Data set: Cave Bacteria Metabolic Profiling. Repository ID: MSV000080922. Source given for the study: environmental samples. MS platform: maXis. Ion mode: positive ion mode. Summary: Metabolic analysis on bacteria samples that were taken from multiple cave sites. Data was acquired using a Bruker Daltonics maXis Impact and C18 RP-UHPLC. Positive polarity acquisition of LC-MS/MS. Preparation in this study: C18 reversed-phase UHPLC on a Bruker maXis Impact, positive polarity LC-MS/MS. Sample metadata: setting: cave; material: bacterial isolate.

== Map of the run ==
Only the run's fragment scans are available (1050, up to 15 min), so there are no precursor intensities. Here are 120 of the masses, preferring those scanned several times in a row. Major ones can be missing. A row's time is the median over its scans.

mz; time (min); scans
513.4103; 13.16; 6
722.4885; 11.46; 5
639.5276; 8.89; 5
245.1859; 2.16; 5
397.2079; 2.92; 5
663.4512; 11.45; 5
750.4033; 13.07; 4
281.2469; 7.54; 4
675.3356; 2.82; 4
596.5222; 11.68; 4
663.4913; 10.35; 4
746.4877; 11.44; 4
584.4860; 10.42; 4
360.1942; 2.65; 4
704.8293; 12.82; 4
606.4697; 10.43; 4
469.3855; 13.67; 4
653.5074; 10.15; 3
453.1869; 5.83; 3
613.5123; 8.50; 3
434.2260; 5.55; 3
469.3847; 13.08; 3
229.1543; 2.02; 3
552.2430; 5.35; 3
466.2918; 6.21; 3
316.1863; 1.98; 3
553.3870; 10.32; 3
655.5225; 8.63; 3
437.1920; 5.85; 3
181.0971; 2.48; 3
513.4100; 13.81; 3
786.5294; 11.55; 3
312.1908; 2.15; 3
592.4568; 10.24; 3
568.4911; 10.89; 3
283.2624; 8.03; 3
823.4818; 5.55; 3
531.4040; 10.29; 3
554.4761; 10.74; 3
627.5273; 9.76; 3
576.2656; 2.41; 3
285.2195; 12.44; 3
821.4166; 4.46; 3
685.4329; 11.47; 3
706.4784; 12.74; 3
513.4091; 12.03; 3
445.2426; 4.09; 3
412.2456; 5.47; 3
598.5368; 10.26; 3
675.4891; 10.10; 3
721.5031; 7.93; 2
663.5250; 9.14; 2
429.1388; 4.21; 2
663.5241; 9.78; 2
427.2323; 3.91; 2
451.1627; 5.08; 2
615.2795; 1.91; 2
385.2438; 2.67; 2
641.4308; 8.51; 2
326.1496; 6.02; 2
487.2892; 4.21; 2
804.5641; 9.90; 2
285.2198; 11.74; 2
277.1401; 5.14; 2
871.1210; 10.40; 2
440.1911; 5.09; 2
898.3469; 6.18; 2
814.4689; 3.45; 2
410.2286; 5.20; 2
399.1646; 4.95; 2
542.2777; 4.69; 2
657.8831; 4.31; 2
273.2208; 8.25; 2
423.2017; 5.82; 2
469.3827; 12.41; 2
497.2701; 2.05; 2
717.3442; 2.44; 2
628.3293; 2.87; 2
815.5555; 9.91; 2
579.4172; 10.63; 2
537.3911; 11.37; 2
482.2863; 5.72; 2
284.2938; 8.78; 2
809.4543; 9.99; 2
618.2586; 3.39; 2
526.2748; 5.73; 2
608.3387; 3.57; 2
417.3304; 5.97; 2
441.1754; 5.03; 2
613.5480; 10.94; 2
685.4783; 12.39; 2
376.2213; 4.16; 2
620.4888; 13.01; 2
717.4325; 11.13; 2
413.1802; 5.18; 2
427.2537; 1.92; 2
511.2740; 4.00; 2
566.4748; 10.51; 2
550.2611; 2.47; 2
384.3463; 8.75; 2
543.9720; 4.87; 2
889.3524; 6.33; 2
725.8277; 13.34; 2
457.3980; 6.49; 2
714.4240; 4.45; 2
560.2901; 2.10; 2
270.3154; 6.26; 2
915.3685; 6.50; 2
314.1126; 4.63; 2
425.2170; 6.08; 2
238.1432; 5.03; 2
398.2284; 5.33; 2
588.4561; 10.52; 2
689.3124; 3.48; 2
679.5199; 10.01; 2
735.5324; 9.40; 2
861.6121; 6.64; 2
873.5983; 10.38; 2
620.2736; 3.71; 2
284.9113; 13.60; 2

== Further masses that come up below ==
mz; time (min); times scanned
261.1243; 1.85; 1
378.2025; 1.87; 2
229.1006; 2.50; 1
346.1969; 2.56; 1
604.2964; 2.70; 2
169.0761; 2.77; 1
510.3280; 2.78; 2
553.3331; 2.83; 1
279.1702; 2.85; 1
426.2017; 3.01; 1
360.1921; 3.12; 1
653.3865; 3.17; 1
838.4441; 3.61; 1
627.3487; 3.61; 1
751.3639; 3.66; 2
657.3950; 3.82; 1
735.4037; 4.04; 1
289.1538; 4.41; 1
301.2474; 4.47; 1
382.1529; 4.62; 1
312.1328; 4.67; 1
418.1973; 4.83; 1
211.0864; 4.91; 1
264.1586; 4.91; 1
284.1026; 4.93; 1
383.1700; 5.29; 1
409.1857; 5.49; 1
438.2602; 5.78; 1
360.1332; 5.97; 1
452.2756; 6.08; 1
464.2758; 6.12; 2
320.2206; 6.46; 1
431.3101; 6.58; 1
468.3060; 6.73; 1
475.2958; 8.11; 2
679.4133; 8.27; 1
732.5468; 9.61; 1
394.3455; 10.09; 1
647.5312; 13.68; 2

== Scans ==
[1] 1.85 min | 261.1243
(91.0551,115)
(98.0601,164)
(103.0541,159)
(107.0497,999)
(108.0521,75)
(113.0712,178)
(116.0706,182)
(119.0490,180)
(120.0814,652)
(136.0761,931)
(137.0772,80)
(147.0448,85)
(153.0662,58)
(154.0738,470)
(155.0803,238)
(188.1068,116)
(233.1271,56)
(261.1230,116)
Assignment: Level 3: C14H16N2O3 | [M+H]+ | cyclo(tyrosyl-prolyl) or isomer | O=C1NC(Cc2ccc(O)cc2)C(=O)N2CCCC12. Compound class: Organic acids and derivatives > Carboxylic acids and derivatives.
Assigned peaks: 91.0551 C7H7+; 98.0601 C5H8NO+; 107.0497 C7H7O+; 113.0712 C5H9N2O+; 119.0490 C8H7O+; 136.0761 C8H10NO+; 147.0448 C9H7O2+; 153.0662 C7H9N2O2+; 155.0803 C7H11N2O2+; 188.1068 C12H14NO+ (C2H3NO2 lost); 233.1271 C13H17N2O2+ (CO lost); 261.1230 C14H17N2O3+ precursor

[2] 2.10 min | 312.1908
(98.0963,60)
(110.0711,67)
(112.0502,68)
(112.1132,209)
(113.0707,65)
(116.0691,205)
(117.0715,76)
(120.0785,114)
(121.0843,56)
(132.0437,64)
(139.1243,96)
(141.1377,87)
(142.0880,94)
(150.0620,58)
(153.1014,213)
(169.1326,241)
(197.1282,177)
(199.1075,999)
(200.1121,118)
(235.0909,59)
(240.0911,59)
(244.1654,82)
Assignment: Tentatively Val-pro-pro, CC(C)C(N)C(=O)N1CCCC1C(=O)N1CCCC1C(=O)O or a related isomer (C15H25N3O4, [M+H]+). This scan alone may not settle the call.
Chance of each structure for C15H25N3O4 [M+H]+: Val-pro-pro, CC(C)C(N)C(=O)N1CCCC1C(=O)N1CCCC1C(=O)O (35%); none of these (65%)
Assigned peaks: 98.0963 C6H12N+; 110.0711 C5H8N3+; 112.0502 C4H6N3O+; 112.1132 C7H14N+; 113.0707 C5H9N2O+; 116.0691 C5H10NO2+; 132.0437 C8H6NO+; 139.1243 C8H15N2+; 141.1377 C8H17N2+; 142.0880 C7H12NO2+; 153.1014 C8H13N2O+; 169.1326 C9H17N2O+; 197.1282 C10H17N2O2+; 199.1075 C9H15N2O3+; 244.1654 C11H22N3O3+ (C4H4O lost)

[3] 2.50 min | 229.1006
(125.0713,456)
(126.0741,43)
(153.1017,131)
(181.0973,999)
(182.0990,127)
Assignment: Tentatively cyclo(methionylpropyl), CSCCC1NC(=O)C2CCCN2C1=O or a related isomer (C10H16N2O2S, [M+H]+).
Assigned peaks: 125.0713 C6H9N2O+; 153.1017 C8H13N2O+ (C2H4OS lost); 181.0973 C9H13N2O2+ (CH4S lost)

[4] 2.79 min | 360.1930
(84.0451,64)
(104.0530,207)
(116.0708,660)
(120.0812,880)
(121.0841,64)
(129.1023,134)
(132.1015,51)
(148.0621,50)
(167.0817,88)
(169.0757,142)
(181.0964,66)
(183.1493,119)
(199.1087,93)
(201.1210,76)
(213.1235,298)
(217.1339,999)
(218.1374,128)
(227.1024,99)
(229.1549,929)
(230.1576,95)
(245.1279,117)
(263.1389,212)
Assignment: [M+H]+ of C19H25N3O4; probably Pro-Phe-Pro, O=C(NC(Cc1ccccc1)C(=O)N1CCCC1C(=O)O)C1CCCN1 or a near isomer. Class: Polypeptides.
Assigned peaks: 84.0451 C4H6NO+; 116.0708 C5H10NO2+; 120.0812 C8H10N+; 129.1023 C6H13N2O+; 132.1015 C6H14NO2+; 148.0621 C5H10NO4+; 167.0817 C8H11N2O2+; 169.0757 C11H9N2+; 181.0964 C9H13N2O2+; 183.1493 C10H19N2O+; 199.1087 C9H15N2O3+; 213.1235 C10H17N2O3+; 217.1339 C13H17N2O+; 227.1024 C10H15N2O4+; 229.1549 C11H21N2O3+; 245.1279 C14H17N2O2+; 263.1389 C14H19N2O3+ (C5H7NO lost)

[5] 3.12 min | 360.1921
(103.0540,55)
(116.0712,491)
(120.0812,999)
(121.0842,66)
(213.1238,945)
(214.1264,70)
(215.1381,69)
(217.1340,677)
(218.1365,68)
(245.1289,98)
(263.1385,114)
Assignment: [M+H]+ of C19H25N3O4; probably Phe-Pro-Pro, NC(Cc1ccccc1)C(=O)N1CCCC1C(=O)N1CCCC1C(=O)O or a near isomer. Class: Polypeptides.
Assigned peaks: 103.0540 C8H7+; 116.0712 C5H10NO2+; 120.0812 C8H10N+; 213.1238 C10H17N2O3+; 215.1381 C10H19N2O3+; 217.1340 C13H17N2O+; 245.1289 C14H17N2O2+; 263.1385 C14H19N2O3+ (C5H7NO lost)

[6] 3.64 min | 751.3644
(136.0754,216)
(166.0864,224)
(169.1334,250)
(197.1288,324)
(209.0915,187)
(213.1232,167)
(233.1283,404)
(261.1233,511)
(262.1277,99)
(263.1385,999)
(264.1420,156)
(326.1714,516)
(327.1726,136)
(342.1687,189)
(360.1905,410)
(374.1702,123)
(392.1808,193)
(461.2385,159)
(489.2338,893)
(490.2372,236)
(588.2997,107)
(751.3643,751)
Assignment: [M+H]+ of C38H50N6O10; probably CC(C)C(NC(=O)C1CCCN1C(=O)C(N)Cc1ccc(O)cc1)C(=O)NC(CCC(=O)O)C(=O)N1CCCC1C(=O)NC(Cc1ccccc1)C(=O)O or a near isomer. Class: Carboxylic acids and derivatives.
Assigned peaks: 136.0754 C8H10NO+; 166.0864 C9H12NO2+; 169.1334 C9H17N2O+; 197.1288 C10H17N2O2+; 209.0915 C10H13N2O3+; 213.1232 C10H17N2O3+; 233.1283 C13H17N2O2+; 261.1233 C14H17N2O3+; 263.1385 C14H19N2O3+; 751.3643 C38H51N6O10+ precursor

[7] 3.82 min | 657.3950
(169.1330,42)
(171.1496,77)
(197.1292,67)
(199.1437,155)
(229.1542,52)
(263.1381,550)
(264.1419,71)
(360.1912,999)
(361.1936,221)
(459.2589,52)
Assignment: [M+H]+ of C34H52N6O7; probably CC(C)C(N)C(=O)NC(C(=O)NC(C(=O)N1CCCC1C(=O)N1CCCC1C(=O)NC(Cc1ccccc1)C(=O)O)C(C)C)C(C)C or a near isomer. Class: Polypeptides.
Assigned peaks: 169.1330 C9H17N2O+; 171.1496 C9H19N2O+; 197.1292 C10H17N2O2+; 199.1437 C10H19N2O2+; 229.1542 C11H21N2O3+

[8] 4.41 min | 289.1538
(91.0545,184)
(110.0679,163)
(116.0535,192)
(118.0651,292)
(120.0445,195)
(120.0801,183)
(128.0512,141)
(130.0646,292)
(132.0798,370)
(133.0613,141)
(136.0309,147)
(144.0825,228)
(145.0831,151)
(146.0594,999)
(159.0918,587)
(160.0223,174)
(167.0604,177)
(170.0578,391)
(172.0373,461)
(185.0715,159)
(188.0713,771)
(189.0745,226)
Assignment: [M+H]+ of C16H20N2O3; probably Trp-C5:0, CCCCC(=O)NC(Cc1c[nH]c2ccccc12)C(=O)O or a near isomer. Class: Carboxylic acids and derivatives.
Chance of each structure for C16H20N2O3 [M+H]+: Trp-C5:0, CCCCC(=O)NC(Cc1c[nH]c2ccccc12)C(=O)O (41%); N-(2-methylbutanoyl)-tryptophan, CCC(C)C(=O)NC(Cc1c[nH]c2ccccc12)C(=O)O (6%); 3-(1H-indol-3-yl)-2-(3-methylbutanoylamino)propanoic acid, CC(C)CC(=O)NC(Cc1c[nH]c2ccccc12)C(=O)O (in silico) (4%); none of these (49%)
Assigned peaks: 91.0545 C7H7+; 118.0651 C8H8N+; 120.0445 C7H6NO+; 120.0801 C8H10N+; 128.0512 C9H6N+; 130.0646 C9H8N+; 132.0798 C9H10N+; 133.0613 C4H9N2O3+; 144.0825 C10H10N+; 146.0594 C9H8NO+; 159.0918 C10H11N2+; 185.0715 C11H9N2O+; 188.0713 C11H10NO2+

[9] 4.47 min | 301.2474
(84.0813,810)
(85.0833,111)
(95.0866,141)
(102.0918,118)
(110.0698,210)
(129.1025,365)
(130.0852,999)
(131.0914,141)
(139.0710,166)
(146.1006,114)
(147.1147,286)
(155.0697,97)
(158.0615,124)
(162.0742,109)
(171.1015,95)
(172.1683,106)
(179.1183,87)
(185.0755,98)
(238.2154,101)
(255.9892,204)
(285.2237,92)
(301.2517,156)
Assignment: [M+H]+ of C16H32N2O3; probably Lys-C10:0, CCCCCCCCCC(=O)NC(CCCCN)C(=O)O or a near isomer. Class: Carboxylic acids and derivatives.
Chance of each structure for C16H32N2O3 [M+H]+: Lys-C10:0, CCCCCCCCCC(=O)NC(CCCCN)C(=O)O (43%); none of these (57%)
Assigned peaks: 84.0813 C5H10N+; 95.0866 C7H11+; 102.0918 C5H12NO+; 129.1025 C6H13N2O+; 130.0852 C6H12NO2+; 147.1147 C6H15N2O2+; 155.0697 C8H11O3+; 171.1015 C9H15O3+; 172.1683 C10H22NO+; 238.2154 C15H28NO+ (CH5NO2 lost); 301.2517 C16H33N2O3+ precursor

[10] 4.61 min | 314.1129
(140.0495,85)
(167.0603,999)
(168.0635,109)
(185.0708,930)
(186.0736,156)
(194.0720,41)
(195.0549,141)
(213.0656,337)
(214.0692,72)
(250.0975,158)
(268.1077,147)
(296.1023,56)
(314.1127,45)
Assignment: Tentatively CC(O)C(NC(=O)c1cc2c(cn1)[nH]c1ccccc12)C(=O)O (C16H15N3O4, [M+H]+).
Chance of each structure for C16H15N3O4 [M+H]+: CC(O)C(NC(=O)c1cc2c(cn1)[nH]c1ccccc12)C(=O)O (61%); CC(O)C(NC(=O)c1nccc2c1[nH]c1ccccc12)C(=O)O (in silico) (4%); none of these (35%)
Assigned peaks: 140.0495 C10H6N+; 167.0603 C11H7N2+; 185.0708 C11H9N2O+; 194.0720 C12H8N3+; 195.0549 C12H7N2O+; 213.0656 C12H9N2O2+; 250.0975 C15H12N3O+ (CH2O2 + H2O lost); 268.1077 C15H14N3O2+ (CH2O2 lost); 296.1023 C16H14N3O3+ (H2O lost); 314.1127 C16H16N3O4+ precursor

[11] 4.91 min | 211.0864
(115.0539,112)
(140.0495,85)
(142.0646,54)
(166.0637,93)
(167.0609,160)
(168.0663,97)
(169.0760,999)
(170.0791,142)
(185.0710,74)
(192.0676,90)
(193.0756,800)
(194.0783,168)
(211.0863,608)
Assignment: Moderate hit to 1-acetyl beta carboline, CC(=O)c1nccc2c1[nH]c1ccccc12; C13H10N2O as [M+H]+. The formula is firmer than the structure. (Alkaloids and derivatives > Harmala alkaloids).
Assigned peaks: 166.0637 C12H8N+ (CH3NO lost); 167.0609 C11H7N2+ (C2H4O lost); 169.0760 C11H9N2+ (C2H2O lost); 185.0710 C11H9N2O+ (C2H2 lost); 193.0756 C13H9N2+ (H2O lost); 211.0863 C13H11N2O+ precursor

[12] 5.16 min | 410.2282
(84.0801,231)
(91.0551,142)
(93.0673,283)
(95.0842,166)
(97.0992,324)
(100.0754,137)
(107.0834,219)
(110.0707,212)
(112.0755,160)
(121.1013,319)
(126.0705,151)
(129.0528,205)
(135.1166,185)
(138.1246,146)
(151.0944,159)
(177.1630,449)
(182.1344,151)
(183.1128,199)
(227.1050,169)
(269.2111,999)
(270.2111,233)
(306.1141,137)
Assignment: Fragments are those of a lysophosphatidylethanolamine. Mass fits LPE 13:1, C18H36NO7P, as [M+H]+.
Assigned peaks: 84.0801 C5H10N+; 91.0551 C7H7+; 95.0842 C7H11+; 100.0754 C5H10NO+; 112.0755 C6H10NO+; 121.1013 C9H13+; 135.1166 C10H15+; 177.1630 C13H21+; 183.1128 C7H20O3P+; 227.1050 C8H20O5P+; 269.2111 C16H29O3+

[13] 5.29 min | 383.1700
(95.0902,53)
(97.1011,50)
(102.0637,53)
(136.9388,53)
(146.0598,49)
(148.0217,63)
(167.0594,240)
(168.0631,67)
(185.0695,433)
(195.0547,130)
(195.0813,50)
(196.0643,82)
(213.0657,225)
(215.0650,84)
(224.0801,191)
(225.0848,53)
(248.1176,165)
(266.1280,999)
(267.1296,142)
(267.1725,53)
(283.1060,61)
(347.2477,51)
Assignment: Tentatively CC(NC(=O)C(NC(=O)c1cc2c(cn1)[nH]c1ccccc12)C(C)C)C(=O)O or a related isomer (C20H22N4O4, [M+H]+). Class: Carboxylic acids and derivatives. This scan alone may not settle the call.
Assigned peaks: 97.1011 C7H13+; 146.0598 C9H8NO+; 167.0594 C11H7N2+; 185.0695 C11H9N2O+; 195.0547 C12H7N2O+; 195.0813 C14H11O+; 213.0657 C12H9N2O2+; 224.0801 C13H10N3O+; 248.1176 C16H14N3+; 266.1280 C16H16N3O+; 283.1060 C16H15N2O3+

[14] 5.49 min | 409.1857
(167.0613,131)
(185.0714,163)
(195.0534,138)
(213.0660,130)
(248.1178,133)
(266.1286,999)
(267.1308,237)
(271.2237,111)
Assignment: Tentatively CC(C)C(NC(=O)c1cc2c(cn1)[nH]c1ccccc12)C(=O)N1CCCC1C(=O)O or a related isomer (C22H24N4O4, [M+H]+).
Assigned peaks: 167.0613 C11H7N2+; 185.0714 C11H9N2O+; 213.0660 C12H9N2O2+; 248.1178 C16H14N3+; 266.1286 C16H16N3O+

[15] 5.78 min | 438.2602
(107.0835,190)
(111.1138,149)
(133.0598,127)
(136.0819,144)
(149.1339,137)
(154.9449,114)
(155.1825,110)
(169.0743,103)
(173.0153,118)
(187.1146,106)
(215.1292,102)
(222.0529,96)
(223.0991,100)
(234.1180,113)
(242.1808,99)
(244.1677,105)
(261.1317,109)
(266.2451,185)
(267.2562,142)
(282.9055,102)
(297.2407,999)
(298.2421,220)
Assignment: Level 3: LPE 15:1 | C20H40NO7P | [M+H]+.
Assigned peaks: 149.1339 C11H17+; 215.1292 C11H19O4+; 266.2451 C17H32NO+; 297.2407 C18H33O3+

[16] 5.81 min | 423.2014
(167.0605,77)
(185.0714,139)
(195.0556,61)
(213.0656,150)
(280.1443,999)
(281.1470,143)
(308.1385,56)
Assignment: Tentatively CC(C)CC(NC(=O)c1cc2c(cn1)[nH]c1ccccc12)C(=O)N1CCCC1C(=O)O or a related isomer (C23H26N4O4, [M+H]+). Class: Carboxylic acids and derivatives.
Assigned peaks: 167.0605 C11H7N2+; 185.0714 C11H9N2O+; 195.0556 C12H7N2O+; 213.0656 C12H9N2O2+; 280.1443 C17H18N3O+; 308.1385 C18H18N3O2+

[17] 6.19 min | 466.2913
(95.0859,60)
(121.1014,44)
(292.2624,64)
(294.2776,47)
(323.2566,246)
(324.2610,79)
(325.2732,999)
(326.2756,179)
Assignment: lysophosphatidylethanolamine; LPE 17:1; C22H44NO7P; [M+H]+.
Assigned peaks: 95.0859 C7H11+; 121.1014 C9H13+; 292.2624 C19H34NO+; 294.2776 C19H36NO+; 323.2566 C20H35O3+; 325.2732 C20H37O3+

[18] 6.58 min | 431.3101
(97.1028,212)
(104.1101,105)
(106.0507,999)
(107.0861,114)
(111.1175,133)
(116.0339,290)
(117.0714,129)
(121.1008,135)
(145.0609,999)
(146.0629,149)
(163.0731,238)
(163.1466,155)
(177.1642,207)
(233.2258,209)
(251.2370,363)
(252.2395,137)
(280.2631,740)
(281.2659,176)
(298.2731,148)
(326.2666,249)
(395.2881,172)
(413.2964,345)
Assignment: Tentatively N-3-hydroxy-13-methyl-hexadecanoyl glycyl-serine, CC(C)CCCCCCCCCCCC(O)CC(=O)NCC(=O)NC(CO)C(=O)O or a related isomer (C22H42N2O6, [M+H]+). Class: Carboxylic acids and derivatives.
Assigned peaks: 97.1028 C7H13+; 106.0507 C3H8NO3+; 107.0861 C8H11+; 111.1175 C8H15+; 116.0339 C4H6NO3+; 117.0714 C9H9+; 121.1008 C9H13+; 145.0609 C5H9N2O3+; 163.0731 C5H11N2O4+; 163.1466 C12H19+; 177.1642 C13H21+; 233.2258 C17H29+; 251.2370 C17H31O+; 280.2631 C18H34NO+; 298.2731 C18H36NO2+; 326.2666 C19H36NO3+; 395.2881 C22H39N2O4+ (2 H2O lost); 413.2964 C22H41N2O5+ (H2O lost)

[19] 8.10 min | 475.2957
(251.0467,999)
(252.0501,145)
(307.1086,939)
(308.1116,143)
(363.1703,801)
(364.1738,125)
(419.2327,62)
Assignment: Tentatively bis(2,4-ditert-butylphenyl) hydrogen phosphate, CC(C)(C)c1ccc(OP(=O)(O)Oc2ccc(C(C)(C)C)cc2C(C)(C)C)c(C(C)(C)C)c1 (C28H43O4P, [M+H]+). Class: Organic phosphoric acids and derivatives.
Chance of each structure for C28H43O4P [M+H]+: bis(2,4-ditert-butylphenyl) hydrogen phosphate, CC(C)(C)c1ccc(OP(=O)(O)Oc2ccc(C(C)(C)C)cc2C(C)(C)C)c(C(C)(C)C)c1 (57%); none of these (43%)
Assigned peaks: 307.1086 C16H20O4P+; 363.1703 C20H28O4P+; 419.2327 C24H36O4P+ (C4H8 lost)

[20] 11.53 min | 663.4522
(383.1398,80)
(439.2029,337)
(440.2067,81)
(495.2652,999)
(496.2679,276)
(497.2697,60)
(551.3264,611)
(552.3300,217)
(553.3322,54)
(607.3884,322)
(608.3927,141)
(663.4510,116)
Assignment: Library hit: Tris(2,4-di-tert-butylphenyl)phosphate; C42H63O4P; [M+H]+; O=P(Oc1ccc(C(C)(C)C)cc1C(C)(C)C)(Oc1ccc(C(C)(C)C)cc1C(C)(C)C)Oc1ccc(C(C)(C)C)cc1C(C)(C)C. (Organic acids and derivatives > Organic phosphoric acids and derivatives).
Assigned peaks: 383.1398 C22H24O4P+; 439.2029 C26H32O4P+; 495.2652 C30H40O4P+; 551.3264 C34H48O4P+; 607.3884 C38H56O4P+ (C4H8 lost); 663.4510 C42H64O4P+ precursor

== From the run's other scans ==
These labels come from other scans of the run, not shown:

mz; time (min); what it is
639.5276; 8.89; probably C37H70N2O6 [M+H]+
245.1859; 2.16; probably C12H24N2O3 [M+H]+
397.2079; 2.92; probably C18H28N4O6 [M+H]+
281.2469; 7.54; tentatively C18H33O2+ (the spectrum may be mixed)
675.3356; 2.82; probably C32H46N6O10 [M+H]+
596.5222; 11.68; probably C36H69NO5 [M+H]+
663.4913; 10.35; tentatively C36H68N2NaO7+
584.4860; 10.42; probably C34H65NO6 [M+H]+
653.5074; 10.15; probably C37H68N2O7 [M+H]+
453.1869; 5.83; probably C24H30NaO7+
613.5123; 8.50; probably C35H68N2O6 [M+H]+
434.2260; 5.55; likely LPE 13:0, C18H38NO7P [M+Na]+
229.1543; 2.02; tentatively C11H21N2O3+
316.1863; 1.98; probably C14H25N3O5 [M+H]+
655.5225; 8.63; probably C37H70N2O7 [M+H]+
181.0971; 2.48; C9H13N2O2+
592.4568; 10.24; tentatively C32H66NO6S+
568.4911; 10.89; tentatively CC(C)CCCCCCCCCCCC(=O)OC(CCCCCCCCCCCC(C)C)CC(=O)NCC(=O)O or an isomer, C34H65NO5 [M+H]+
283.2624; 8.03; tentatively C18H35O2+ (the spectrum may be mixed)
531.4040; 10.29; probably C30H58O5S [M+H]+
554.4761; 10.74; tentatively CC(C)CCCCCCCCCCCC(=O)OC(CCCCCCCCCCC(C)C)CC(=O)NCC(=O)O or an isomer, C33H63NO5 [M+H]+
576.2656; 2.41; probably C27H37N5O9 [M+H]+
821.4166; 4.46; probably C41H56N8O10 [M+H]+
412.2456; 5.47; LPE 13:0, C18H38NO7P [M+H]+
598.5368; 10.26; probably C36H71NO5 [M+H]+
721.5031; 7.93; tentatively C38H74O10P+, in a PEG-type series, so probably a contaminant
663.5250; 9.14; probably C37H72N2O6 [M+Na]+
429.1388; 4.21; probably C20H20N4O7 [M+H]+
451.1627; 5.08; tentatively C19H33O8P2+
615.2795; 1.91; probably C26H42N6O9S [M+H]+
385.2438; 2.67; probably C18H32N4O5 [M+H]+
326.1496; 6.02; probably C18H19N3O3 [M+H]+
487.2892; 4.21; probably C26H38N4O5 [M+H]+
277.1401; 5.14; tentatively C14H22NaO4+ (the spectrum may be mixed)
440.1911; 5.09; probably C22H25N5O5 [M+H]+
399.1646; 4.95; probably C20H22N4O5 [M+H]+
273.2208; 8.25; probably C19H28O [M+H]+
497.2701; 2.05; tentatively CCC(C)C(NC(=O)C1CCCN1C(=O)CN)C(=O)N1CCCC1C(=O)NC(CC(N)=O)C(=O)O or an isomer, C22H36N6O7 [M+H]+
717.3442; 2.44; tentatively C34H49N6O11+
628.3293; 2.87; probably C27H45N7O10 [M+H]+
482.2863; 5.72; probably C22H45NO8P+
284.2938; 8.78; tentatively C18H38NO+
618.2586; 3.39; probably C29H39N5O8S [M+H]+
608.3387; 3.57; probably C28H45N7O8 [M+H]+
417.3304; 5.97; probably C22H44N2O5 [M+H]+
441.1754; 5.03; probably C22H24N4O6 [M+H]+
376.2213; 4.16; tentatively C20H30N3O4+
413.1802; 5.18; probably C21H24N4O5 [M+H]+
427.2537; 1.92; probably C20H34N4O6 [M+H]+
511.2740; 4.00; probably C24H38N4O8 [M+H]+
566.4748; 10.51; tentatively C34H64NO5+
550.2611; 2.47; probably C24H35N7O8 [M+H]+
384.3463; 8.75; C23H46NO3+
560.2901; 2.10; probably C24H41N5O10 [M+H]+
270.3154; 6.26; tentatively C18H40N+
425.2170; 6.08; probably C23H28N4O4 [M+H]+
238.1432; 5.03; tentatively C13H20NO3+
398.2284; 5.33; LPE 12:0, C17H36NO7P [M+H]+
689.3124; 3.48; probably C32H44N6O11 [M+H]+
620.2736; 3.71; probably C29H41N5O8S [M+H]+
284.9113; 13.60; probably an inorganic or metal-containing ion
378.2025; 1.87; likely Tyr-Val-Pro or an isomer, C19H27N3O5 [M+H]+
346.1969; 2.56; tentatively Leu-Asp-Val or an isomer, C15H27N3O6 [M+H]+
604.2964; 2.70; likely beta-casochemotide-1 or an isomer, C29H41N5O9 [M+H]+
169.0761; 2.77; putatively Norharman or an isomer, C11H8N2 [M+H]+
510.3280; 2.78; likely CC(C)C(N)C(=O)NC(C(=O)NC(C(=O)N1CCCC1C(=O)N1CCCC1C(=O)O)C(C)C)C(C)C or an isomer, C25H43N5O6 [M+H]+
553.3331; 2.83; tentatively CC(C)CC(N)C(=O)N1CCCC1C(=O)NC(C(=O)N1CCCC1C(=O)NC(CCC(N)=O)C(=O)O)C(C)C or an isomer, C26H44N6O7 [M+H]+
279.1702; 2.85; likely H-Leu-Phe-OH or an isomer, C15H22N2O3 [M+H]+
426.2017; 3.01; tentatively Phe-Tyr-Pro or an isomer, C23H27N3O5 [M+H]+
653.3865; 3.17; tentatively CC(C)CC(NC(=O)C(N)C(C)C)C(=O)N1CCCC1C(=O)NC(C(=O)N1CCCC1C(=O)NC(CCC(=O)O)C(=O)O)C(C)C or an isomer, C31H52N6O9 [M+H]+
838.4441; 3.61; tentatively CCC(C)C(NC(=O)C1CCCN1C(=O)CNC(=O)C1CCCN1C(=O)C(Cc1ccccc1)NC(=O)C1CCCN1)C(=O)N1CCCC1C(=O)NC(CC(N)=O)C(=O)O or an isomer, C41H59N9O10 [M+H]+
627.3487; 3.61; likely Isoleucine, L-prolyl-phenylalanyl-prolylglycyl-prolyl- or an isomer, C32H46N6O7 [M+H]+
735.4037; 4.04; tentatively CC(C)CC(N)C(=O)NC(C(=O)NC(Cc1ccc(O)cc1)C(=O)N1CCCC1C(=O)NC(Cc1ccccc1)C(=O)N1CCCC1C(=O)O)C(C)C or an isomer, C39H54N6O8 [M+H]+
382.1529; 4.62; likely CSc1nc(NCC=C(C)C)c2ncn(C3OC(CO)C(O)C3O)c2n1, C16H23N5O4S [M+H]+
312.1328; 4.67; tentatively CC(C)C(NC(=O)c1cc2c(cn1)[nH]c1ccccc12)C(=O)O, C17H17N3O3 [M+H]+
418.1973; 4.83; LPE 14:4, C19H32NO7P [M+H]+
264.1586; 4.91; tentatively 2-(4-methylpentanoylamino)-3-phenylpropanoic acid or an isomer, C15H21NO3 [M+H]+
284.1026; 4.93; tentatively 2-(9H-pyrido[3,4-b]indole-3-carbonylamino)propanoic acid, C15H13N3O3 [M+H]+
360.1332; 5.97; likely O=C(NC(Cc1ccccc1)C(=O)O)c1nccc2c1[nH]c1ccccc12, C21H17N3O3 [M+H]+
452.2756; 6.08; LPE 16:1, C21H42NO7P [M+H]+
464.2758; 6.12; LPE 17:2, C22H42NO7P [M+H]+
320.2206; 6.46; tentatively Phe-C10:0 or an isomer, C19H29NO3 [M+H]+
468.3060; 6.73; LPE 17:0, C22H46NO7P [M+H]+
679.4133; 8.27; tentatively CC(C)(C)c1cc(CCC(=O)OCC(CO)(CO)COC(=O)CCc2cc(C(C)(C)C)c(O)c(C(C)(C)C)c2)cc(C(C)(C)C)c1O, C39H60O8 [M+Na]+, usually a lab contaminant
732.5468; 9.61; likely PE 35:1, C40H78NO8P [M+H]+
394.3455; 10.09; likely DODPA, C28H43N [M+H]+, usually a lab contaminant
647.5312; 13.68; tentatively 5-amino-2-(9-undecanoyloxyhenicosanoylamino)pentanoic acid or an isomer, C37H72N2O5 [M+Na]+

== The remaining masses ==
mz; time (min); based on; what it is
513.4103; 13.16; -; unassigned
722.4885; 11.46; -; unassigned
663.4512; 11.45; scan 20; putatively Tris(2,4-di-tert-butylphenyl)phosphate, C42H63O4P [M+H]+, usually a lab contaminant
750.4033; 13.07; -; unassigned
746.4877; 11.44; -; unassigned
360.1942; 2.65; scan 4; likely Pro-Phe-Pro or an isomer, C19H25N3O4 [M+H]+
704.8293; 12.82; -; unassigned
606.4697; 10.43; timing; probably [M+Na]+ of the molecule that gives 584.4860 (C34H65NO6)
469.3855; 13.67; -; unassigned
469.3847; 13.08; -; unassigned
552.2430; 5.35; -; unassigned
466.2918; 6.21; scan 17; LPE 17:1, C22H44NO7P [M+H]+
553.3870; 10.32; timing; probably [M+Na]+ of the molecule that gives 531.4040 (C30H58O5S)
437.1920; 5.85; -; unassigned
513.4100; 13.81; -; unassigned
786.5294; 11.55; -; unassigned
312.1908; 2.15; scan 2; tentatively Val-pro-pro or an isomer, C15H25N3O4 [M+H]+
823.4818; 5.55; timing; probably [2M+H]+ of the molecule that gives 412.2456 (LPE 13:0)
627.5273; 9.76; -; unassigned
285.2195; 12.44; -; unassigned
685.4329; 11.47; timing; probably [M+Na]+ of the molecule that gives 663.4512 (putatively Tris(2,4-di-tert-butylphenyl)phosphate), usually a lab contaminant
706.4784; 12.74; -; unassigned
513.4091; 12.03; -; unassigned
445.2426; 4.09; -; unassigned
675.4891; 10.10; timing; probably [M+Na]+ of the molecule that gives 653.5074 (C37H68N2O7)
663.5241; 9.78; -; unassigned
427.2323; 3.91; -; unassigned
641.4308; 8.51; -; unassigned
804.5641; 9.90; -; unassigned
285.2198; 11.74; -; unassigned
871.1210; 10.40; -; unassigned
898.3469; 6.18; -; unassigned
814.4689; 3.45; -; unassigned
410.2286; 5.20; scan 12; LPE 13:1, C18H36NO7P [M+H]+
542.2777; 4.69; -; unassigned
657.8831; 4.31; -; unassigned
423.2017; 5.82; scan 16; tentatively CC(C)CC(NC(=O)c1cc2c(cn1)[nH]c1ccccc12)C(=O)N1CCCC1C(=O)O or an isomer, C23H26N4O4 [M+H]+
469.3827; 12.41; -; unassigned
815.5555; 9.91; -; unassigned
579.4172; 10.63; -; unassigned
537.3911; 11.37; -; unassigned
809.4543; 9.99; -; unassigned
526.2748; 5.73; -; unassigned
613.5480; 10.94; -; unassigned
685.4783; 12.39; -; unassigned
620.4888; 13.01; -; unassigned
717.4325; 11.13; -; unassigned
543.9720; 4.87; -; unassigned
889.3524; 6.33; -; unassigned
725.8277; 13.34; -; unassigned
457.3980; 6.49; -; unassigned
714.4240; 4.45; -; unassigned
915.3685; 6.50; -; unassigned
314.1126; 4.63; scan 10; tentatively CC(O)C(NC(=O)c1cc2c(cn1)[nH]c1ccccc12)C(=O)O, C16H15N3O4 [M+H]+
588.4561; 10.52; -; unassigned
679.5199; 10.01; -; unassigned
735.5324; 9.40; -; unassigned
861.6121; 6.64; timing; probably [2M+H]+ of the molecule that gives 431.3101 (C22H42N2O6)
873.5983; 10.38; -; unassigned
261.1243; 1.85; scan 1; tentatively cyclo(tyrosyl-prolyl) or an isomer, C14H16N2O3 [M+H]+
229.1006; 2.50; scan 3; tentatively cyclo(methionylpropyl) or an isomer, C10H16N2O2S [M+H]+
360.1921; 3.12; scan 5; likely Phe-Pro-Pro or an isomer, C19H25N3O4 [M+H]+
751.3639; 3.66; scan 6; likely CC(C)C(NC(=O)C1CCCN1C(=O)C(N)Cc1ccc(O)cc1)C(=O)NC(CCC(=O)O)C(=O)N1CCCC1C(=O)NC(Cc1ccccc1)C(=O)O or an isomer, C38H50N6O10 [M+H]+
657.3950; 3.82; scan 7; likely CC(C)C(N)C(=O)NC(C(=O)NC(C(=O)N1CCCC1C(=O)N1CCCC1C(=O)NC(Cc1ccccc1)C(=O)O)C(C)C)C(C)C or an isomer, C34H52N6O7 [M+H]+
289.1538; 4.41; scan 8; likely Trp-C5:0 or an isomer, C16H20N2O3 [M+H]+
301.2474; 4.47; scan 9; likely Lys-C10:0 or an isomer, C16H32N2O3 [M+H]+
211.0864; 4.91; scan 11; tentatively 1-acetyl beta carboline or an isomer, C13H10N2O [M+H]+
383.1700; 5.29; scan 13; tentatively CC(NC(=O)C(NC(=O)c1cc2c(cn1)[nH]c1ccccc12)C(C)C)C(=O)O or an isomer, C20H22N4O4 [M+H]+
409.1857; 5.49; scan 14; tentatively CC(C)C(NC(=O)c1cc2c(cn1)[nH]c1ccccc12)C(=O)N1CCCC1C(=O)O or an isomer, C22H24N4O4 [M+H]+
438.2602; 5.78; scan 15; LPE 15:1, C20H40NO7P [M+H]+
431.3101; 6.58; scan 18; tentatively N-3-hydroxy-13-methyl-hexadecanoyl glycyl-serine or an isomer, C22H42N2O6 [M+H]+
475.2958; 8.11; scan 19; tentatively bis(2,4-ditert-butylphenyl) hydrogen phosphate, C28H43O4P [M+H]+, usually a lab contaminant

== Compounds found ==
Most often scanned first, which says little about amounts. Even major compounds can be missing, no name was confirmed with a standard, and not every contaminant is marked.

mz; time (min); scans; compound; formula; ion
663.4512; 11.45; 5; putatively Tris(2,4-di-tert-butylphenyl)phosphate, usually a lab contaminant; C42H63O4P; [M+H]+
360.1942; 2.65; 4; likely Pro-Phe-Pro or an isomer; C19H25N3O4; [M+H]+
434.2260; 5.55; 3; likely LPE 13:0; C18H38NO7P; [M+Na]+
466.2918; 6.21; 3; LPE 17:1; C22H44NO7P; [M+H]+
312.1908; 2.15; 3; tentatively Val-pro-pro or an isomer; C15H25N3O4; [M+H]+
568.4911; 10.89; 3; tentatively CC(C)CCCCCCCCCCCC(=O)OC(CCCCCCCCCCCC(C)C)CC(=O)NCC(=O)O or an isomer; C34H65NO5; [M+H]+
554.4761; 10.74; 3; tentatively CC(C)CCCCCCCCCCCC(=O)OC(CCCCCCCCCCC(C)C)CC(=O)NCC(=O)O or an isomer; C33H63NO5; [M+H]+
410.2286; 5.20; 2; LPE 13:1; C18H36NO7P; [M+H]+
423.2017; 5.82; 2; tentatively CC(C)CC(NC(=O)c1cc2c(cn1)[nH]c1ccccc12)C(=O)N1CCCC1C(=O)O or an isomer; C23H26N4O4; [M+H]+
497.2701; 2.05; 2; tentatively CCC(C)C(NC(=O)C1CCCN1C(=O)CN)C(=O)N1CCCC1C(=O)NC(CC(N)=O)C(=O)O or an isomer; C22H36N6O7; [M+H]+
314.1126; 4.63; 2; tentatively CC(O)C(NC(=O)c1cc2c(cn1)[nH]c1ccccc12)C(=O)O; C16H15N3O4; [M+H]+
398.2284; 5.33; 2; LPE 12:0; C17H36NO7P; [M+H]+
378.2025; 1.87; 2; likely Tyr-Val-Pro or an isomer; C19H27N3O5; [M+H]+
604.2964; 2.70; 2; likely beta-casochemotide-1 or an isomer; C29H41N5O9; [M+H]+
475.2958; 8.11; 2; tentatively bis(2,4-ditert-butylphenyl) hydrogen phosphate, usually a lab contaminant; C28H43O4P; [M+H]+
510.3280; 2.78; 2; likely CC(C)C(N)C(=O)NC(C(=O)NC(C(=O)N1CCCC1C(=O)N1CCCC1C(=O)O)C(C)C)C(C)C or an isomer; C25H43N5O6; [M+H]+
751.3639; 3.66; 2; likely CC(C)C(NC(=O)C1CCCN1C(=O)C(N)Cc1ccc(O)cc1)C(=O)NC(CCC(=O)O)C(=O)N1CCCC1C(=O)NC(Cc1ccccc1)C(=O)O or an isomer; C38H50N6O10; [M+H]+
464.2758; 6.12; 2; LPE 17:2; C22H42NO7P; [M+H]+
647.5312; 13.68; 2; tentatively 5-amino-2-(9-undecanoyloxyhenicosanoylamino)pentanoic acid or an isomer; C37H72N2O5; [M+Na]+
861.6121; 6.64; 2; tentatively N-3-hydroxy-13-methyl-hexadecanoyl glycyl-serine or an isomer; C22H42N2O6; probably [2M+H]+
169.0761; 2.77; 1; putatively Norharman or an isomer; C11H8N2; [M+H]+
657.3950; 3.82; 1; likely CC(C)C(N)C(=O)NC(C(=O)NC(C(=O)N1CCCC1C(=O)N1CCCC1C(=O)NC(Cc1ccccc1)C(=O)O)C(C)C)C(C)C or an isomer; C34H52N6O7; [M+H]+
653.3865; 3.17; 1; tentatively CC(C)CC(NC(=O)C(N)C(C)C)C(=O)N1CCCC1C(=O)NC(C(=O)N1CCCC1C(=O)NC(CCC(=O)O)C(=O)O)C(C)C or an isomer; C31H52N6O9; [M+H]+
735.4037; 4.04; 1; tentatively CC(C)CC(N)C(=O)NC(C(=O)NC(Cc1ccc(O)cc1)C(=O)N1CCCC1C(=O)NC(Cc1ccccc1)C(=O)N1CCCC1C(=O)O)C(C)C or an isomer; C39H54N6O8; [M+H]+
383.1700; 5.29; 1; tentatively CC(NC(=O)C(NC(=O)c1cc2c(cn1)[nH]c1ccccc12)C(C)C)C(=O)O or an isomer; C20H22N4O4; [M+H]+
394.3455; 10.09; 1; likely DODPA, usually a lab contaminant; C28H43N; [M+H]+
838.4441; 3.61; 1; tentatively CCC(C)C(NC(=O)C1CCCN1C(=O)CNC(=O)C1CCCN1C(=O)C(Cc1ccccc1)NC(=O)C1CCCN1)C(=O)N1CCCC1C(=O)NC(CC(N)=O)C(=O)O or an isomer; C41H59N9O10; [M+H]+
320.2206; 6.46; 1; tentatively Phe-C10:0 or an isomer; C19H29NO3; [M+H]+
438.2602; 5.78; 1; LPE 15:1; C20H40NO7P; [M+H]+
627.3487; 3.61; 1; likely Isoleucine, L-prolyl-phenylalanyl-prolylglycyl-prolyl- or an isomer; C32H46N6O7; [M+H]+
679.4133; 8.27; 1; tentatively CC(C)(C)c1cc(CCC(=O)OCC(CO)(CO)COC(=O)CCc2cc(C(C)(C)C)c(O)c(C(C)(C)C)c2)cc(C(C)(C)C)c1O, usually a lab contaminant; C39H60O8; [M+Na]+
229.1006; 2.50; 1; tentatively cyclo(methionylpropyl) or an isomer; C10H16N2O2S; [M+H]+
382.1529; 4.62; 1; likely CSc1nc(NCC=C(C)C)c2ncn(C3OC(CO)C(O)C3O)c2n1; C16H23N5O4S; [M+H]+
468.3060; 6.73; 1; LPE 17:0; C22H46NO7P; [M+H]+
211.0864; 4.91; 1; tentatively 1-acetyl beta carboline or an isomer; C13H10N2O; [M+H]+
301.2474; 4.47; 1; likely Lys-C10:0 or an isomer; C16H32N2O3; [M+H]+
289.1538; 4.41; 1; likely Trp-C5:0 or an isomer; C16H20N2O3; [M+H]+
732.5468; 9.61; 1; likely PE 35:1; C40H78NO8P; [M+H]+
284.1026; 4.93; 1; tentatively 2-(9H-pyrido[3,4-b]indole-3-carbonylamino)propanoic acid; C15H13N3O3; [M+H]+
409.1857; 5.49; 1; tentatively CC(C)C(NC(=O)c1cc2c(cn1)[nH]c1ccccc12)C(=O)N1CCCC1C(=O)O or an isomer; C22H24N4O4; [M+H]+
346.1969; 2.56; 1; tentatively Leu-Asp-Val or an isomer; C15H27N3O6; [M+H]+
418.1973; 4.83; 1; LPE 14:4; C19H32NO7P; [M+H]+
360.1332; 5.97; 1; likely O=C(NC(Cc1ccccc1)C(=O)O)c1nccc2c1[nH]c1ccccc12; C21H17N3O3; [M+H]+
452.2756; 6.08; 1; LPE 16:1; C21H42NO7P; [M+H]+
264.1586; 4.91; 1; tentatively 2-(4-methylpentanoylamino)-3-phenylpropanoic acid or an isomer; C15H21NO3; [M+H]+
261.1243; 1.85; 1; tentatively cyclo(tyrosyl-prolyl) or an isomer; C14H16N2O3; [M+H]+
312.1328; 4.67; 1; tentatively CC(C)C(NC(=O)c1cc2c(cn1)[nH]c1ccccc12)C(=O)O; C17H17N3O3; [M+H]+
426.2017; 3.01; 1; tentatively Phe-Tyr-Pro or an isomer; C23H27N3O5; [M+H]+
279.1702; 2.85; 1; likely H-Leu-Phe-OH or an isomer; C15H22N2O3; [M+H]+
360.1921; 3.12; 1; likely Phe-Pro-Pro or an isomer; C19H25N3O4; [M+H]+
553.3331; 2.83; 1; tentatively CC(C)CC(N)C(=O)N1CCCC1C(=O)NC(C(=O)N1CCCC1C(=O)NC(CCC(N)=O)C(=O)O)C(C)C or an isomer; C26H44N6O7; [M+H]+